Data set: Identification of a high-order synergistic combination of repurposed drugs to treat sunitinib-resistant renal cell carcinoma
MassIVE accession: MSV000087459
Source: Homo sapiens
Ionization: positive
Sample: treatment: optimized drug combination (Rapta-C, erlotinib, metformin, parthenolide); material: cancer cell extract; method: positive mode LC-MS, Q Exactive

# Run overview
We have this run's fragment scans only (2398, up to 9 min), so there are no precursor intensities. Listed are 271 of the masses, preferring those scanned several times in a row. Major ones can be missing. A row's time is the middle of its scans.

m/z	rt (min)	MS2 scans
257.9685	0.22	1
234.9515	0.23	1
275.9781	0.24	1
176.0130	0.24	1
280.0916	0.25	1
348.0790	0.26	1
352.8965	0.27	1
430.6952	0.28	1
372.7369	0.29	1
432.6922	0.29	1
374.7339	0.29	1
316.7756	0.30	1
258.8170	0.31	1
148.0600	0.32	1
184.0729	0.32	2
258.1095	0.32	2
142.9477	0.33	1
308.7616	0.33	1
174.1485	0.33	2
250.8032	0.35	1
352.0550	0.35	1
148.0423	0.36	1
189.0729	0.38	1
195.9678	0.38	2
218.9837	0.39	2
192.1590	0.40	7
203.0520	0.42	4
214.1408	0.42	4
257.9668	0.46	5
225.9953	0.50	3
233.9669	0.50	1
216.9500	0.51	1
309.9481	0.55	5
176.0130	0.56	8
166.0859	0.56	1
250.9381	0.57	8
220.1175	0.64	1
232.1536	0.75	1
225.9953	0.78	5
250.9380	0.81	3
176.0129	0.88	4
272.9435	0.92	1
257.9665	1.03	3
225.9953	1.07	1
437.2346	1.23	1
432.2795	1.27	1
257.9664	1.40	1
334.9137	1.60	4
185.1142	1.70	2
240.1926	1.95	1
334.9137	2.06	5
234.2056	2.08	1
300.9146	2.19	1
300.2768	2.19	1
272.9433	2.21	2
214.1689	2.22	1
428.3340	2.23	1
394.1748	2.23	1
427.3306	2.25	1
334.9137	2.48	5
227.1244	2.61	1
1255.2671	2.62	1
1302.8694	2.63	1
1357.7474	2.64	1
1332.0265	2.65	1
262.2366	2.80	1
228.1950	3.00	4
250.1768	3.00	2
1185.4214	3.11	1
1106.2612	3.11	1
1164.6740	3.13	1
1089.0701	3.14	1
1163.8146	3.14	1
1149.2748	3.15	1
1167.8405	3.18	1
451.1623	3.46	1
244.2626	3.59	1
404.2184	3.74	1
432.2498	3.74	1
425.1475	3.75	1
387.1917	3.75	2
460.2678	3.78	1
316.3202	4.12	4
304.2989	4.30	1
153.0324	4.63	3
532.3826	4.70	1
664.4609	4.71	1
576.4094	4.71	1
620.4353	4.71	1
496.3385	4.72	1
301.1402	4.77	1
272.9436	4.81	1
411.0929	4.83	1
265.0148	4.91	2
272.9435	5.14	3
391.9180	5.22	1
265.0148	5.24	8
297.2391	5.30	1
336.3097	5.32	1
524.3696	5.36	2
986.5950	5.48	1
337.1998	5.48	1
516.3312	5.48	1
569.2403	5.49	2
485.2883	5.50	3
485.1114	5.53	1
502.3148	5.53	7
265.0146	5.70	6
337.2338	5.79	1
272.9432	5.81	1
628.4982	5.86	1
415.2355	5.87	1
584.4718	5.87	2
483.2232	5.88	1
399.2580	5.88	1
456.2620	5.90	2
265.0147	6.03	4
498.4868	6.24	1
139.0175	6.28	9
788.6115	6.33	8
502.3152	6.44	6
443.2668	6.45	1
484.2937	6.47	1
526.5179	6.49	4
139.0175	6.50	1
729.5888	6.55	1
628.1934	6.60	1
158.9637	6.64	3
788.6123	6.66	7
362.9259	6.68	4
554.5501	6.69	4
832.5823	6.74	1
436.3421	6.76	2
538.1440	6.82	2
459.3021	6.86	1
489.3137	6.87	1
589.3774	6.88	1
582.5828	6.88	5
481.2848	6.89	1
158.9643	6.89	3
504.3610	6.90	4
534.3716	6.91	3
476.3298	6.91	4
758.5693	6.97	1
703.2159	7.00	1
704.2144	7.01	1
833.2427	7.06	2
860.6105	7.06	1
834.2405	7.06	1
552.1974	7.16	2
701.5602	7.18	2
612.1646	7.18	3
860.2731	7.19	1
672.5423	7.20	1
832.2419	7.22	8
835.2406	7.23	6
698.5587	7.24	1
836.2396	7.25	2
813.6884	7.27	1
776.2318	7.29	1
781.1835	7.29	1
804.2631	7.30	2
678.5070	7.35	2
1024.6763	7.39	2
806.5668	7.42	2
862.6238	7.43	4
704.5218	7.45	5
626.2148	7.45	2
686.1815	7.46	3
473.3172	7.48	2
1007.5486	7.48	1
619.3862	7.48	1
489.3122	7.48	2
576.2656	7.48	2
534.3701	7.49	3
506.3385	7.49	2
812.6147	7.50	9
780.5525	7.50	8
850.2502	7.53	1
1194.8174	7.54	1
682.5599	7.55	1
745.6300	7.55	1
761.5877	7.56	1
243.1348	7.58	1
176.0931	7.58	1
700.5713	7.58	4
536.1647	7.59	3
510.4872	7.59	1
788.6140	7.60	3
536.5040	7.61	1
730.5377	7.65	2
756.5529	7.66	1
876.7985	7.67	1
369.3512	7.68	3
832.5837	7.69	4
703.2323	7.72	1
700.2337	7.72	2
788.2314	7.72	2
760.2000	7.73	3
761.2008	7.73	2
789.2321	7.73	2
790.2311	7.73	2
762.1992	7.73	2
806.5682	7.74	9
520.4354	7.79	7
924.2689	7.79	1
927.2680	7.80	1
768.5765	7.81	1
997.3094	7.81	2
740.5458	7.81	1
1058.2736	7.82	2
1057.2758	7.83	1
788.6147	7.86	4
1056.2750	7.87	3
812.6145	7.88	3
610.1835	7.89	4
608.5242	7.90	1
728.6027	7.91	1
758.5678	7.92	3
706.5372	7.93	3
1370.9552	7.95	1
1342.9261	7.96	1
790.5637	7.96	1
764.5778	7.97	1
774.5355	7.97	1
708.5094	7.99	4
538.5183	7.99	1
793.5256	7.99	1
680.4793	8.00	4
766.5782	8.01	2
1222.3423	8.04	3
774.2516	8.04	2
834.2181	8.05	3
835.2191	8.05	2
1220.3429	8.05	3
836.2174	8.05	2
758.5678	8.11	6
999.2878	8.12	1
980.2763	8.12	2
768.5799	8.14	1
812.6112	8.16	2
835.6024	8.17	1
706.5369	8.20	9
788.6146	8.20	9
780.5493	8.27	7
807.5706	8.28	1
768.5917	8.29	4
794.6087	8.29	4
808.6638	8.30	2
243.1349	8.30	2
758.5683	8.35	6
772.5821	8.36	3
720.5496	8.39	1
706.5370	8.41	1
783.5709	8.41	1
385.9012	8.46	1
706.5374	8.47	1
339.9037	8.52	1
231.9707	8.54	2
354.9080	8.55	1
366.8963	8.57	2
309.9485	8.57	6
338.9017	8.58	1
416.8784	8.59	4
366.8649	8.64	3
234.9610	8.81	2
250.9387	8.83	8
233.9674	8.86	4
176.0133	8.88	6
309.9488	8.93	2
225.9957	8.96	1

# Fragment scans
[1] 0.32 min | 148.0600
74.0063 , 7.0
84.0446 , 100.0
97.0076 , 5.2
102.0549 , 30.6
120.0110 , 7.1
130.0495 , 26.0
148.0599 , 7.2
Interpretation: C5H9NO4, seen as [M+H]+. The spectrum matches glutamic acid, NC(CCC(=O)O)C(=O)O (MSI level 2).
Assigned peaks: 148.0599 C5H10NO4+ precursor; 130.0495 C5H8NO3+; 102.0549 C4H8NO2+; 84.0446 C4H6NO+

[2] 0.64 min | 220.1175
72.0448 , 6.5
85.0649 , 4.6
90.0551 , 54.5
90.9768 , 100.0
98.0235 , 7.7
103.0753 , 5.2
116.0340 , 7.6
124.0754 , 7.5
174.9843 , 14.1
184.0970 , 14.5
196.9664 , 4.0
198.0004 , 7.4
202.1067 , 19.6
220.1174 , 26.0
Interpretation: Likely pantothenic acid, CC(C)(CO)C(O)C(=O)NCCC(=O)O (C9H17NO5, [M+H]+).

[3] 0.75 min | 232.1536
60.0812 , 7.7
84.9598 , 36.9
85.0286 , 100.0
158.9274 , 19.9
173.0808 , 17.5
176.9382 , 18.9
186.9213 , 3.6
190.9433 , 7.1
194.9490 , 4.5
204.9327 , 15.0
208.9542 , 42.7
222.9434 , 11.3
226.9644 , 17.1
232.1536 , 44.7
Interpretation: CAR 4:0, C11H21NO4, [M+H]+; acylcarnitine by its class-specific fragments. Branching and the place of the chain on the backbone are not determined.
Assigned peaks: 232.1536 C11H22NO4+ precursor; 173.0808 C8H13O4+; 85.0286 C4H5O2+; 60.0812 C3H10N+

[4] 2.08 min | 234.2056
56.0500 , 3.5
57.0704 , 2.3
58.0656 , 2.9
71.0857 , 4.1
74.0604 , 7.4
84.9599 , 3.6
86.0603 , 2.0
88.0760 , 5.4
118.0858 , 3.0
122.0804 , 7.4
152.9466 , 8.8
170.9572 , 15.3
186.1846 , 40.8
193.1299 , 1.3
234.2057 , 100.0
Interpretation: [M+H]+ of C12H27NO3; best candidate, uncertain: N,N-bis(2-hydroxyethyl)octan-1-amine oxide, CCCCCCCC[N+]([O-])(CCO)CCO. Class: Organonitrogen compounds.
Structure candidates for C12H27NO3 [M+H]+, most likely first: 0.50 N,N-bis(2-hydroxyethyl)octan-1-amine oxide, CCCCCCCC[N+]([O-])(CCO)CCO; 0.03 CCCCC(CC)C[N+]([O-])(CCO)CCO (in silico); 0.47 not listed
Assigned peaks: 234.2057 C12H28NO3+ precursor; 186.1846 C11H24NO+; 122.0804 C4H12NO3+; 118.0858 C5H12NO2+; 88.0760 C4H10NO+; 86.0603 C4H8NO+; 74.0604 C3H8NO+; 71.0857 C5H11+; 58.0656 C3H8N+; 57.0704 C4H9+; 56.0500 C3H6N+

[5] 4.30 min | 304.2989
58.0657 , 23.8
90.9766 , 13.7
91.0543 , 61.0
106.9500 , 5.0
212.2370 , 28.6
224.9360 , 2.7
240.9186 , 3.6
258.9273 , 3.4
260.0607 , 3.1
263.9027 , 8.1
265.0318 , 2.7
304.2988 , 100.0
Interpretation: [M]+ of C21H38N: Benzododecinium, CCCCCCCCCCCC[N+](C)(C)Cc1ccccc1, or an isomer much like it. Class: Benzene and substituted derivatives.
Assigned peaks: 304.2988 C21H38N+ precursor; 212.2370 C14H30N+; 91.0543 C7H7+; 58.0657 C3H8N+

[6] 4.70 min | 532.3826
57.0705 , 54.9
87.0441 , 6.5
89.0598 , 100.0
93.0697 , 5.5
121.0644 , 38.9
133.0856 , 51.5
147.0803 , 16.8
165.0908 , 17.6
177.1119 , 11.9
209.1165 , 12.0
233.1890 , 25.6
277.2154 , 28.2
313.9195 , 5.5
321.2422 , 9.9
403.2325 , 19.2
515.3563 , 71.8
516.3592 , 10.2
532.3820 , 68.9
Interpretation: Likely CC(C)(C)CC(C)(C)c1ccc(OCCOCCOCCOCCOCCOCCOCCO)cc1 (C28H50O8, [M+NH4]+). Class: Benzene and substituted derivatives.
Structure candidates for C28H50O8 [M+NH4]+, most likely first: 0.78 CC(C)(C)CC(C)(C)c1ccc(OCCOCCOCCOCCOCCOCCOCCO)cc1; 0.22 not listed
Assigned peaks: 532.3820 C28H54NO8+ precursor; 515.3563 C28H51O8+; 403.2325 C20H35O8+ (*c1ccc(OCCOCCOCCOCCOCCOCCOCCO)cc1); 277.2154 C18H29O2+ (*CCOCCOc1ccc(C(C)(C)CC(C)(C)C)cc1); 233.1890 C16H25O+ (*CCOc1ccc(C(C)(C)CC(C)(C)C)cc1); 209.1165 C12H17O3+; 165.0908 C10H13O2+; 147.0803 C10H11O+; 121.0644 C8H9O+; 93.0697 C7H9+; 87.0441 C4H7O2+; 57.0705 C4H9+ (*C(C)(C)C)

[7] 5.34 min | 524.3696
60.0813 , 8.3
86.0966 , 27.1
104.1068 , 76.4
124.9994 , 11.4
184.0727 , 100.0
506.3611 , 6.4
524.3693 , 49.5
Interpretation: lysophosphatidylcholine; LPC 18:0; C26H54NO7P; [M+H]+.
Assigned peaks: 524.3693 C26H55NO7P+ precursor; 506.3611 C26H53NO6P+; 184.0727 C5H15NO4P+; 124.9994 C2H6O4P+; 104.1068 C5H14NO+; 86.0966 C5H12N+; 60.0813 C3H10N+

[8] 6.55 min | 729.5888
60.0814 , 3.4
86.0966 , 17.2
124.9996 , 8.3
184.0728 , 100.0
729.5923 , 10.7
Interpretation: [M+H]+ of SM 36:2;O2, C41H81N2O6P (rule-based lipid annotation).
Assigned peaks: 729.5923 C41H82N2O6P+ precursor; 184.0728 C5H15NO4P+; 124.9996 C2H6O4P+; 86.0966 C5H12N+

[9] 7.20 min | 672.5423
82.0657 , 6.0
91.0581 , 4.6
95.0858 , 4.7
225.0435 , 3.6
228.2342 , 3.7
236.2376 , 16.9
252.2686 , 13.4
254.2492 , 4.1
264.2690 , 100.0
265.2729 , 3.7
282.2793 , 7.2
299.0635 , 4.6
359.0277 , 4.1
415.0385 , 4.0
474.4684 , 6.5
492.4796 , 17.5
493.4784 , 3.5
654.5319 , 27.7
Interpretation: Level 3: HexCer 18:1;O2/14:0 | C38H73NO8 | [M+H]+. Double-bond positions are not determined.
Assigned peaks: 654.5319 C38H72NO7+; 492.4796 C32H62NO2+; 474.4684 C32H60NO+; 282.2793 C18H36NO+; 264.2690 C18H34N+; 254.2492 C16H32NO+; 252.2686 C17H34N+; 236.2376 C16H30N+; 95.0858 C7H11+; 82.0657 C5H8N+

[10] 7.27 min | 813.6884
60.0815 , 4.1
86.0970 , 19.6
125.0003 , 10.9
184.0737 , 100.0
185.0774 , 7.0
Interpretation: Lipid SM 42:2;O2 (C47H93N2O6P, [M+H]+); chains and positions are not fixed.
Assigned peaks: 184.0737 C5H15NO4P+; 125.0003 C2H6O4P+; 86.0970 C5H12N+; 60.0815 C3H10N+

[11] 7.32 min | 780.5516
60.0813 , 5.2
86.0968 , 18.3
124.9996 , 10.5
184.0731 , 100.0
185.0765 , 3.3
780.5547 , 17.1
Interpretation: PC 36:5, C44H78NO8P, [M+H]+; phosphatidylcholine by its class-specific fragments.
Assigned peaks: 780.5547 C44H79NO8P+ precursor; 184.0731 C5H15NO4P+; 124.9996 C2H6O4P+; 86.0968 C5H12N+; 60.0813 C3H10N+

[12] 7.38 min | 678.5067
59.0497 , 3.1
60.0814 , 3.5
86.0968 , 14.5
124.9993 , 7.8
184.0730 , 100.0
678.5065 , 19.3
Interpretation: PC 28:0, C36H72NO8P, [M+H]+; phosphatidylcholine by its class-specific fragments.
Assigned peaks: 678.5065 C36H73NO8P+ precursor; 184.0730 C5H15NO4P+; 124.9993 C2H6O4P+; 86.0968 C5H12N+

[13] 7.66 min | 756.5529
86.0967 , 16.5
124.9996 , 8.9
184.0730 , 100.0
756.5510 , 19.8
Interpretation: Lipid PC 34:3 (C42H78NO8P, [M+H]+); chains and positions are not fixed.
Assigned peaks: 756.5510 C42H79NO8P+ precursor; 184.0730 C5H15NO4P+; 124.9996 C2H6O4P+; 86.0967 C5H12N+

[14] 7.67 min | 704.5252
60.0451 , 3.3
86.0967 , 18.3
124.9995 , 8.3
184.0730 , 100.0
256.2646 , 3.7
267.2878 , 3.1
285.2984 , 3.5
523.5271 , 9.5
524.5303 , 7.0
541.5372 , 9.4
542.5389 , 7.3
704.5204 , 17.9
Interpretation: Level 3: PC 30:1 | C38H74NO8P | [M+H]+.
Assigned peaks: 704.5204 C38H75NO8P+ precursor; 184.0730 C5H15NO4P+; 124.9995 C2H6O4P+; 86.0967 C5H12N+

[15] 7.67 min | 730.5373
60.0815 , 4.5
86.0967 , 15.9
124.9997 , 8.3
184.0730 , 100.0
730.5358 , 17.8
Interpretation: Lipid: PC 32:2 (C40H76NO8P, [M+H]+).
Assigned peaks: 730.5358 C40H77NO8P+ precursor; 184.0730 C5H15NO4P+; 124.9997 C2H6O4P+; 86.0967 C5H12N+; 60.0815 C3H10N+

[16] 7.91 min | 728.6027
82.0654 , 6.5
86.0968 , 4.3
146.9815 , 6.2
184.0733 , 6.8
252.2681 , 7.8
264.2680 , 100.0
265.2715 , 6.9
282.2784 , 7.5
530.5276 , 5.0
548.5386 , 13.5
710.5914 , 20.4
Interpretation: Lipid: HexCer 18:1;O2/18:0 (C42H81NO8, [M+H]+).
Assigned peaks: 710.5914 C42H80NO7+; 548.5386 C36H70NO2+; 530.5276 C36H68NO+; 282.2784 C18H36NO+; 264.2680 C18H34N+; 252.2681 C17H34N+; 82.0654 C5H8N+

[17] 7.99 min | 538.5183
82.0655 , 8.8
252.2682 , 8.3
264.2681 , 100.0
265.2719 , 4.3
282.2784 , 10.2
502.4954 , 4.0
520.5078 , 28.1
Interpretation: Lipid: Cer 18:1;O2/16:0 (C34H67NO3, [M+H]+).
Assigned peaks: 520.5078 C34H66NO2+; 282.2784 C18H36NO+; 264.2681 C18H34N+; 252.2682 C17H34N+; 82.0655 C5H8N+

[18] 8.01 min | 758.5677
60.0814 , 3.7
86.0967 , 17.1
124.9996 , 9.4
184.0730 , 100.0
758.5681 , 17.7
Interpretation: Level 3: PC 34:2 | C42H80NO8P | [M+H]+.
Assigned peaks: 758.5681 C42H81NO8P+ precursor; 184.0730 C5H15NO4P+; 124.9996 C2H6O4P+; 86.0967 C5H12N+

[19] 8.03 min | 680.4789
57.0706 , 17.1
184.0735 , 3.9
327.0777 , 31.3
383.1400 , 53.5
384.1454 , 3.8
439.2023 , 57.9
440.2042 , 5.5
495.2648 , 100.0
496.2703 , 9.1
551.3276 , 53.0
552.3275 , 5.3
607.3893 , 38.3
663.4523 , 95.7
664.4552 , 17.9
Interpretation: Likely Tris(2,4-di-tert-butylphenyl)phosphate, CC(C)(C)c1ccc(OP(=O)(Oc2ccc(C(C)(C)C)cc2C(C)(C)C)Oc2ccc(C(C)(C)C)cc2C(C)(C)C)c(C(C)(C)C)c1 (C42H63O4P, [M+NH4]+). Class: Organic phosphoric acids and derivatives.
Structure candidates for C42H63O4P [M+NH4]+, most likely first: 0.86 Tris(2,4-di-tert-butylphenyl)phosphate, CC(C)(C)c1ccc(OP(=O)(Oc2ccc(C(C)(C)C)cc2C(C)(C)C)Oc2ccc(C(C)(C)C)cc2C(C)(C)C)c(C(C)(C)C)c1; 0.14 not listed
Assigned peaks: 663.4523 C42H64O4P+; 607.3893 C38H56O4P+; 552.3275 C33H47NO4P+; 551.3276 C34H48O4P+; 495.2648 C30H40O4P+; 439.2023 C26H32O4P+; 383.1400 C22H24O4P+; 327.0777 C18H16O4P+; 57.0706 C4H9+ (*C(C)(C)C)

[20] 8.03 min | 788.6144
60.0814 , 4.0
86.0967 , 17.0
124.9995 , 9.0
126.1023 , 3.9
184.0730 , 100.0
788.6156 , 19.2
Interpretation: Lipid: PC 36:1 (C44H86NO8P, [M+H]+). Sum composition; the individual chains are not resolved.
Assigned peaks: 788.6156 C44H87NO8P+ precursor; 184.0730 C5H15NO4P+; 124.9995 C2H6O4P+; 86.0967 C5H12N+

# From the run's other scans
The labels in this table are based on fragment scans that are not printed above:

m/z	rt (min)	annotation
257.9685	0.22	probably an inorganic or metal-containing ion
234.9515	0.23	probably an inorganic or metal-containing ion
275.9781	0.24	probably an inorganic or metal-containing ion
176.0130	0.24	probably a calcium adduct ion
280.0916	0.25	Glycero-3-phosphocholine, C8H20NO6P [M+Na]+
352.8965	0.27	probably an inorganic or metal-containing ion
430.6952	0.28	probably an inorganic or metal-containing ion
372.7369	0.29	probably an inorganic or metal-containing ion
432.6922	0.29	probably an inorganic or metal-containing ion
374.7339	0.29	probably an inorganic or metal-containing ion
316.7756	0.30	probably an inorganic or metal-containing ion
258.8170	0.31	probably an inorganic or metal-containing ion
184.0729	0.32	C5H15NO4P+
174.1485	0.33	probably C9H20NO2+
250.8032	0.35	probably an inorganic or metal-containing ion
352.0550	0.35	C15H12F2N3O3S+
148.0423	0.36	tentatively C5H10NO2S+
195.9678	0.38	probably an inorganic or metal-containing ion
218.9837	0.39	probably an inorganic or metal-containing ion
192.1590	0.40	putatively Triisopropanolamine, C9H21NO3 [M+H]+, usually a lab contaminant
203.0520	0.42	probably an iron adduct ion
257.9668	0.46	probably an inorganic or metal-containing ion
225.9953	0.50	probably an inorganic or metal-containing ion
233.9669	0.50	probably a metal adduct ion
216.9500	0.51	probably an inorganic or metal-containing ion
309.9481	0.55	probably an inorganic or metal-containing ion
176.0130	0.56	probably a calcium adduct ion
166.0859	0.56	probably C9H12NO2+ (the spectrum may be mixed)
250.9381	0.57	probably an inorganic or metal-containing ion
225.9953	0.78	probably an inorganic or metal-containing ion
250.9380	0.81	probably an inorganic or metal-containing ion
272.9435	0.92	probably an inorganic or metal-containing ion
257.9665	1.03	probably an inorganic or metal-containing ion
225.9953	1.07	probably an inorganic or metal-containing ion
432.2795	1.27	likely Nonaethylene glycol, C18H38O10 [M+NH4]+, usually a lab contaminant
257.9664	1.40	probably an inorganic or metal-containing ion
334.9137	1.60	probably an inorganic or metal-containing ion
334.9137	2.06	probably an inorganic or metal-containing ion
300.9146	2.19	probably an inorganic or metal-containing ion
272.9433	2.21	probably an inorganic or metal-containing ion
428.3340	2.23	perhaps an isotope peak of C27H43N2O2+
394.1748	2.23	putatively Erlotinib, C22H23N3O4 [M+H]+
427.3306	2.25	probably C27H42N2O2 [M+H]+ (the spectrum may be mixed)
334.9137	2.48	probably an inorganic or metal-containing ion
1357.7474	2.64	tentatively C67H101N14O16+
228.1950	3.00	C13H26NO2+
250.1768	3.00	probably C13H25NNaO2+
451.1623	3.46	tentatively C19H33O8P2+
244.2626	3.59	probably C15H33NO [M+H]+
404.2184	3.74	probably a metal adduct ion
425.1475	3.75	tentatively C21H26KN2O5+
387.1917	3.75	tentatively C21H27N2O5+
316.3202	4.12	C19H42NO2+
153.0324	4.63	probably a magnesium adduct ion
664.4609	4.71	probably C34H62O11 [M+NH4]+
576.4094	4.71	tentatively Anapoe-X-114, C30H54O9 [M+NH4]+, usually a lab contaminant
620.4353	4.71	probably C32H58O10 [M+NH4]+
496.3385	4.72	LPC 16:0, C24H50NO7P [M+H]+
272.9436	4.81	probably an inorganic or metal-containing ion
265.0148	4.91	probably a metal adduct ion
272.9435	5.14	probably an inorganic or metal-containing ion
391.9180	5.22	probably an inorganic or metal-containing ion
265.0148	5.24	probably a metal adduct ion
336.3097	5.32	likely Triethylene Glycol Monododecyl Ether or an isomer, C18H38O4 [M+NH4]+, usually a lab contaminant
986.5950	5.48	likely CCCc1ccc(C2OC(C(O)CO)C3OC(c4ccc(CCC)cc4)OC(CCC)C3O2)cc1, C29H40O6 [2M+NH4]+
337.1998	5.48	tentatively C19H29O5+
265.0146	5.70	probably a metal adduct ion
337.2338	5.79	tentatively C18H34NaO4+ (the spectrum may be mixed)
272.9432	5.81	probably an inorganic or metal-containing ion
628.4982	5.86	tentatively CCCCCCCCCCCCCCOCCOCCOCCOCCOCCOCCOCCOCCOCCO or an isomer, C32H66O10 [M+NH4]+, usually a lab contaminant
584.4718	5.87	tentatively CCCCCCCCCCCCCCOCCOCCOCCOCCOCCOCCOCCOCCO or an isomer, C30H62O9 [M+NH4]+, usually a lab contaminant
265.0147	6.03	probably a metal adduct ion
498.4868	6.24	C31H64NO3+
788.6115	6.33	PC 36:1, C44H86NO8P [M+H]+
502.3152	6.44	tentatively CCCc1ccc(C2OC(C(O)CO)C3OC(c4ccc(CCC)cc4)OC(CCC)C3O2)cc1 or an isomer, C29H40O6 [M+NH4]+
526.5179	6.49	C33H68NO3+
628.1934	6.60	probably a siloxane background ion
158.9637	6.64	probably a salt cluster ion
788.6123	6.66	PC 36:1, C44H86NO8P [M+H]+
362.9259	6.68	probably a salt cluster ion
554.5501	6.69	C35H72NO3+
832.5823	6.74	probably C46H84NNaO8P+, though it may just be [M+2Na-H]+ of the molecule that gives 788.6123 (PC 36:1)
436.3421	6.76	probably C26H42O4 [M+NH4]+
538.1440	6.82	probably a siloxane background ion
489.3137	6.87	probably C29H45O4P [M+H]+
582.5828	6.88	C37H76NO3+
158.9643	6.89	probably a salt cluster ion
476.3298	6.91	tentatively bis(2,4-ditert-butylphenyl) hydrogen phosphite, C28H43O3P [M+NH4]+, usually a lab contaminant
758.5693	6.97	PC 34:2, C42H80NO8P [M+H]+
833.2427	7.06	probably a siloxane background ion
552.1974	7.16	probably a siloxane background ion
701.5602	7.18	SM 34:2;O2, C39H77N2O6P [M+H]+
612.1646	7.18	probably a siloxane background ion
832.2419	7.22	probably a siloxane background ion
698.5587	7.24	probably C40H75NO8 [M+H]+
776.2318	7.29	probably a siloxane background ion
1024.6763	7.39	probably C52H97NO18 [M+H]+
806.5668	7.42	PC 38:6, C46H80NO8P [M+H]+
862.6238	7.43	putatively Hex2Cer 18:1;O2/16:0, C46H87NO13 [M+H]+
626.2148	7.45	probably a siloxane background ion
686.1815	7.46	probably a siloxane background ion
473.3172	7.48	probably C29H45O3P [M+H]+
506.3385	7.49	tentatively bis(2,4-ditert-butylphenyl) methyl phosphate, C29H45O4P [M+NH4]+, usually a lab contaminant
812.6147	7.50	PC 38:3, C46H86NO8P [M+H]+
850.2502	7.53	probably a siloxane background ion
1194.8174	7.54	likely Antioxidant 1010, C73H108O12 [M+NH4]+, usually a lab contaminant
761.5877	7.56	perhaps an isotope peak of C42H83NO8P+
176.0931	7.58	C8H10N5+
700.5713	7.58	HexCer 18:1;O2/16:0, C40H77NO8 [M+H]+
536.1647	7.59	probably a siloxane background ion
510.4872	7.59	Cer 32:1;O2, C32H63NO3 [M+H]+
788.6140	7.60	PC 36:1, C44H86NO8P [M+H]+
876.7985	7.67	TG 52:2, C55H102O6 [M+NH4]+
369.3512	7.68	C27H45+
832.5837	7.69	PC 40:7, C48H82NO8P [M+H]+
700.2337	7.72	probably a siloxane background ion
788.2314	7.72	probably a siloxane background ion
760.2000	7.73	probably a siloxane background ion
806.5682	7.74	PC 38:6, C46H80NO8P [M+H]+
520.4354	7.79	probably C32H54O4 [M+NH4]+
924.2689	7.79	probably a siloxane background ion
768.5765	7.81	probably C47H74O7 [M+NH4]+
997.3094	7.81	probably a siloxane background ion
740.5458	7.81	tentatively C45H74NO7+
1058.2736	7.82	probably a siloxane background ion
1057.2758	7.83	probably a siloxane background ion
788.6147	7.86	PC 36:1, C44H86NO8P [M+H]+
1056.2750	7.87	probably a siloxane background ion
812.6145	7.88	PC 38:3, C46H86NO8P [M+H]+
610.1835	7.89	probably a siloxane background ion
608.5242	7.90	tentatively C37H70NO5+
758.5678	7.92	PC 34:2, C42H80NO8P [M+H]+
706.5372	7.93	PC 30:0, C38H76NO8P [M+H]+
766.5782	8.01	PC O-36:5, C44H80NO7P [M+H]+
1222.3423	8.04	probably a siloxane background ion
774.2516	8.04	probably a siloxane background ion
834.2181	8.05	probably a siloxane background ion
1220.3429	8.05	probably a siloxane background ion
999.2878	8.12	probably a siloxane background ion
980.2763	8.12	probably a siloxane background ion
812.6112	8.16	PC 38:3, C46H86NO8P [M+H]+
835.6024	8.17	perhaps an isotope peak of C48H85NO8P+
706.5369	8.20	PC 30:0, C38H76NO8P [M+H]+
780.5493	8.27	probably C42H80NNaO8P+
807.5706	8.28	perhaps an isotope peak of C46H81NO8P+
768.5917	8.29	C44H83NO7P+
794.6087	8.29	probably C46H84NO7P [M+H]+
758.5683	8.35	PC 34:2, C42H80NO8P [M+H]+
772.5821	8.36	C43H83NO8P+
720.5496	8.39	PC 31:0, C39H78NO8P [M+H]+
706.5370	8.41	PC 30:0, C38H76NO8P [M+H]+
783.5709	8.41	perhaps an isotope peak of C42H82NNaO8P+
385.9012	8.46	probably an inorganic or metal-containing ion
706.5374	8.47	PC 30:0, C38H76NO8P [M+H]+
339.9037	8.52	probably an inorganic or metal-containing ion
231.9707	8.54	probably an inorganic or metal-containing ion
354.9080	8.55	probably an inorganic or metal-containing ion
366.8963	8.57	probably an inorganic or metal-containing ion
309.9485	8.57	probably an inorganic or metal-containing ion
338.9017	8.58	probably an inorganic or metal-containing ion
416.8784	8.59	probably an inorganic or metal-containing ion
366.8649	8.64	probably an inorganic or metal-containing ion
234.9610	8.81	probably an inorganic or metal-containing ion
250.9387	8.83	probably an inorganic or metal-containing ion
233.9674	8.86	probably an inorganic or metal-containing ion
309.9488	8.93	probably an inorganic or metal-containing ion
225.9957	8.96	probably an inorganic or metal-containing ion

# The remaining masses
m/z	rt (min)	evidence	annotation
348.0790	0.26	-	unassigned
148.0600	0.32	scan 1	putatively glutamic acid, C5H9NO4 [M+H]+
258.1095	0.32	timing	probably [M+H]+ of the molecule that gives 280.0916 (Glycero-3-phosphocholine)
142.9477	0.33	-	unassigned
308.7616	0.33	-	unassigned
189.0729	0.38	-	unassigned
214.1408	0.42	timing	probably [M+Na]+ of the molecule that gives 192.1590 (putatively Triisopropanolamine), usually a lab contaminant
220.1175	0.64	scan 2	likely pantothenic acid, C9H17NO5 [M+H]+
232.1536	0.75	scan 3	CAR 4:0, C11H21NO4 [M+H]+
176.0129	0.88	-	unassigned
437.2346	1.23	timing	probably [M+Na]+ of the molecule that gives 432.2795 (likely Nonaethylene glycol), usually a lab contaminant
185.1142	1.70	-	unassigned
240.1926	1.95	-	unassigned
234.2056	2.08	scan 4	tentatively N,N-bis(2-hydroxyethyl)octan-1-amine oxide, C12H27NO3 [M+H]+, usually a lab contaminant
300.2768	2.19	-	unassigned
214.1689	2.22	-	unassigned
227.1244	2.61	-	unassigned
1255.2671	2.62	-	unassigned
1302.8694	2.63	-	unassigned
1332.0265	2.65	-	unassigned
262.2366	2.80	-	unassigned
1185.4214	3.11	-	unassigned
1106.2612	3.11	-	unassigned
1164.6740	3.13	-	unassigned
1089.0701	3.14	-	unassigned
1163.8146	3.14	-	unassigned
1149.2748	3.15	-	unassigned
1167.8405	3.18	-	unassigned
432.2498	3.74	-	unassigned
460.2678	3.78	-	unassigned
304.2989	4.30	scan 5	Benzododecinium or an isomer, C21H38N [M]+, usually a lab contaminant
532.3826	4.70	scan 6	likely CC(C)(C)CC(C)(C)c1ccc(OCCOCCOCCOCCOCCOCCOCCO)cc1, C28H50O8 [M+NH4]+, usually a lab contaminant
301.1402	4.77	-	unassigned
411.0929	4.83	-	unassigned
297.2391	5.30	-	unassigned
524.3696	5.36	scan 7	LPC 18:0, C26H54NO7P [M+H]+
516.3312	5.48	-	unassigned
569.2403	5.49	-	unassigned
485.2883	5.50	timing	probably [M+H]+ of the molecule that gives 986.5950 (C29H40O6)
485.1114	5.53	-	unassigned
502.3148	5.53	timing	probably [M+NH4]+ of the molecule that gives 986.5950 (C29H40O6)
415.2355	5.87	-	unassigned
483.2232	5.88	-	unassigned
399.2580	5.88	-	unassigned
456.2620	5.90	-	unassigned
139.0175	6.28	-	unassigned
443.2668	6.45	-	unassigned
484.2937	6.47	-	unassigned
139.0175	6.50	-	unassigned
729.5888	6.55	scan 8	SM 36:2;O2, C41H81N2O6P [M+H]+
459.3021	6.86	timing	probably [M+H]+ of the molecule that gives 476.3298 (C28H43O3P), usually a lab contaminant
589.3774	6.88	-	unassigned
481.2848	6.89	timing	probably [M+Na]+ of the molecule that gives 476.3298 (C28H43O3P), usually a lab contaminant
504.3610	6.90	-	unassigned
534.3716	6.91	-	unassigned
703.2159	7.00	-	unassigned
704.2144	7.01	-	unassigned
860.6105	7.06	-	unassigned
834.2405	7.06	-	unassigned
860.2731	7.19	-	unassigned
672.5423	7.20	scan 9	HexCer 18:1;O2/14:0, C38H73NO8 [M+H]+
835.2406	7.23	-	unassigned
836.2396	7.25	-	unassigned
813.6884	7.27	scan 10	SM 42:2;O2, C47H93N2O6P [M+H]+
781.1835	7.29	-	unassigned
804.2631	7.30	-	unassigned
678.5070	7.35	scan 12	PC 28:0, C36H72NO8P [M+H]+
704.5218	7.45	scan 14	PC 30:1, C38H74NO8P [M+H]+
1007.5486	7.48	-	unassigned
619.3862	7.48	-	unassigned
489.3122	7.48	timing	probably [M+H]+ of the molecule that gives 506.3385 (tentatively bis(2,4-ditert-butylphenyl) methyl phosphate), usually a lab contaminant
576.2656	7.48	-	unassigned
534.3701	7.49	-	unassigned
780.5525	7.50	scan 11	PC 36:5, C44H78NO8P [M+H]+
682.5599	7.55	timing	probably [M+H-H2O]+ of the molecule that gives 700.5713 (HexCer 18:1;O2/16:0)
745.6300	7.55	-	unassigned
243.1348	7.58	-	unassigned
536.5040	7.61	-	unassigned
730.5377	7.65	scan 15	PC 32:2, C40H76NO8P [M+H]+
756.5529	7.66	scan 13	PC 34:3, C42H78NO8P [M+H]+
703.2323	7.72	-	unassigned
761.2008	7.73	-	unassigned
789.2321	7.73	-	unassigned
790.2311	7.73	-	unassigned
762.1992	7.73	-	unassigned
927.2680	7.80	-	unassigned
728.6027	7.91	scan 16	HexCer 18:1;O2/18:0, C42H81NO8 [M+H]+
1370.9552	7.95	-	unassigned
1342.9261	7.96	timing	probably [2M+NH4]+ of the molecule that gives 680.4793 (likely Tris(2,4-di-tert-butylphenyl)phosphate), usually a lab contaminant
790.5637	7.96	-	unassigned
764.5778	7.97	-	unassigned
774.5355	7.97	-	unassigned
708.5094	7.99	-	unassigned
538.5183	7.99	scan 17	Cer 18:1;O2/16:0, C34H67NO3 [M+H]+
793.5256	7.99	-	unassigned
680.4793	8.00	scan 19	likely Tris(2,4-di-tert-butylphenyl)phosphate, C42H63O4P [M+NH4]+, usually a lab contaminant
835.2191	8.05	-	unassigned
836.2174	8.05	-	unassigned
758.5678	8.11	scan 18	PC 34:2, C42H80NO8P [M+H]+
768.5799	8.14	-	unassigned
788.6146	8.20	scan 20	PC 36:1, C44H86NO8P [M+H]+
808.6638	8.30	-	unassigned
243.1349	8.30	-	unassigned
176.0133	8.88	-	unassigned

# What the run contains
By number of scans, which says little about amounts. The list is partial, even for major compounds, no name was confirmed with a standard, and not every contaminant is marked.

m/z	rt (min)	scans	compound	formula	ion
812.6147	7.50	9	PC 38:3	C46H86NO8P	[M+H]+
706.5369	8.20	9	PC 30:0	C38H76NO8P	[M+H]+
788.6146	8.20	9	PC 36:1	C44H86NO8P	[M+H]+
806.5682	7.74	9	PC 38:6	C46H80NO8P	[M+H]+
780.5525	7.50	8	PC 36:5	C44H78NO8P	[M+H]+
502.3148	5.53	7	likely CCCc1ccc(C2OC(C(O)CO)C3OC(c4ccc(CCC)cc4)OC(CCC)C3O2)cc1	C29H40O6	probably [M+NH4]+
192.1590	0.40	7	putatively Triisopropanolamine, usually a lab contaminant	C9H21NO3	[M+H]+
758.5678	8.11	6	PC 34:2	C42H80NO8P	[M+H]+
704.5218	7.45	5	PC 30:1	C38H74NO8P	[M+H]+
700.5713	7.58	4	HexCer 18:1;O2/16:0	C40H77NO8	[M+H]+
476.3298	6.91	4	tentatively bis(2,4-ditert-butylphenyl) hydrogen phosphite, usually a lab contaminant	C28H43O3P	[M+NH4]+
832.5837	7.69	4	PC 40:7	C48H82NO8P	[M+H]+
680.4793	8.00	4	likely Tris(2,4-di-tert-butylphenyl)phosphate, usually a lab contaminant	C42H63O4P	[M+NH4]+
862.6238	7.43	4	putatively Hex2Cer 18:1;O2/16:0	C46H87NO13	[M+H]+
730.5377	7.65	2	PC 32:2	C40H76NO8P	[M+H]+
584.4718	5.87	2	tentatively CCCCCCCCCCCCCCOCCOCCOCCOCCOCCOCCOCCOCCO or an isomer, usually a lab contaminant	C30H62O9	[M+NH4]+
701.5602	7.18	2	SM 34:2;O2	C39H77N2O6P	[M+H]+
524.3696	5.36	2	LPC 18:0	C26H54NO7P	[M+H]+
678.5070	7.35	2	PC 28:0	C36H72NO8P	[M+H]+
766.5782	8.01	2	PC O-36:5	C44H80NO7P	[M+H]+
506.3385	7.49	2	tentatively bis(2,4-ditert-butylphenyl) methyl phosphate, usually a lab contaminant	C29H45O4P	[M+NH4]+
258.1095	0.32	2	Glycero-3-phosphocholine	C8H20NO6P	probably [M+H]+
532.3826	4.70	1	likely CC(C)(C)CC(C)(C)c1ccc(OCCOCCOCCOCCOCCOCCOCCO)cc1, usually a lab contaminant	C28H50O8	[M+NH4]+
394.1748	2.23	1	putatively Erlotinib	C22H23N3O4	[M+H]+
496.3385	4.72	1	LPC 16:0	C24H50NO7P	[M+H]+
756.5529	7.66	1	PC 34:3	C42H78NO8P	[M+H]+
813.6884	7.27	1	SM 42:2;O2	C47H93N2O6P	[M+H]+
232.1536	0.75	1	CAR 4:0	C11H21NO4	[M+H]+
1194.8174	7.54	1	likely Antioxidant 1010, usually a lab contaminant	C73H108O12	[M+NH4]+
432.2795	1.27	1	likely Nonaethylene glycol, usually a lab contaminant	C18H38O10	[M+NH4]+
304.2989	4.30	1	Benzododecinium or an isomer, usually a lab contaminant	C21H38N	[M]+
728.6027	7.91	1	HexCer 18:1;O2/18:0	C42H81NO8	[M+H]+
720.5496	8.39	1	PC 31:0	C39H78NO8P	[M+H]+
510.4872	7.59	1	Cer 32:1;O2	C32H63NO3	[M+H]+
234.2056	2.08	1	tentatively N,N-bis(2-hydroxyethyl)octan-1-amine oxide, usually a lab contaminant	C12H27NO3	[M+H]+
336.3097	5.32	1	likely Triethylene Glycol Monododecyl Ether or an isomer, usually a lab contaminant	C18H38O4	[M+NH4]+
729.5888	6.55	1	SM 36:2;O2	C41H81N2O6P	[M+H]+
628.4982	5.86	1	tentatively CCCCCCCCCCCCCCOCCOCCOCCOCCOCCOCCOCCOCCOCCO or an isomer, usually a lab contaminant	C32H66O10	[M+NH4]+
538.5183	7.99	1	Cer 18:1;O2/16:0	C34H67NO3	[M+H]+
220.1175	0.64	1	likely pantothenic acid	C9H17NO5	[M+H]+
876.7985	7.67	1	TG 52:2	C55H102O6	[M+NH4]+
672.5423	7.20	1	HexCer 18:1;O2/14:0	C38H73NO8	[M+H]+
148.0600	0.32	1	putatively glutamic acid	C5H9NO4	[M+H]+
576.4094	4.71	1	tentatively Anapoe-X-114, usually a lab contaminant	C30H54O9	[M+NH4]+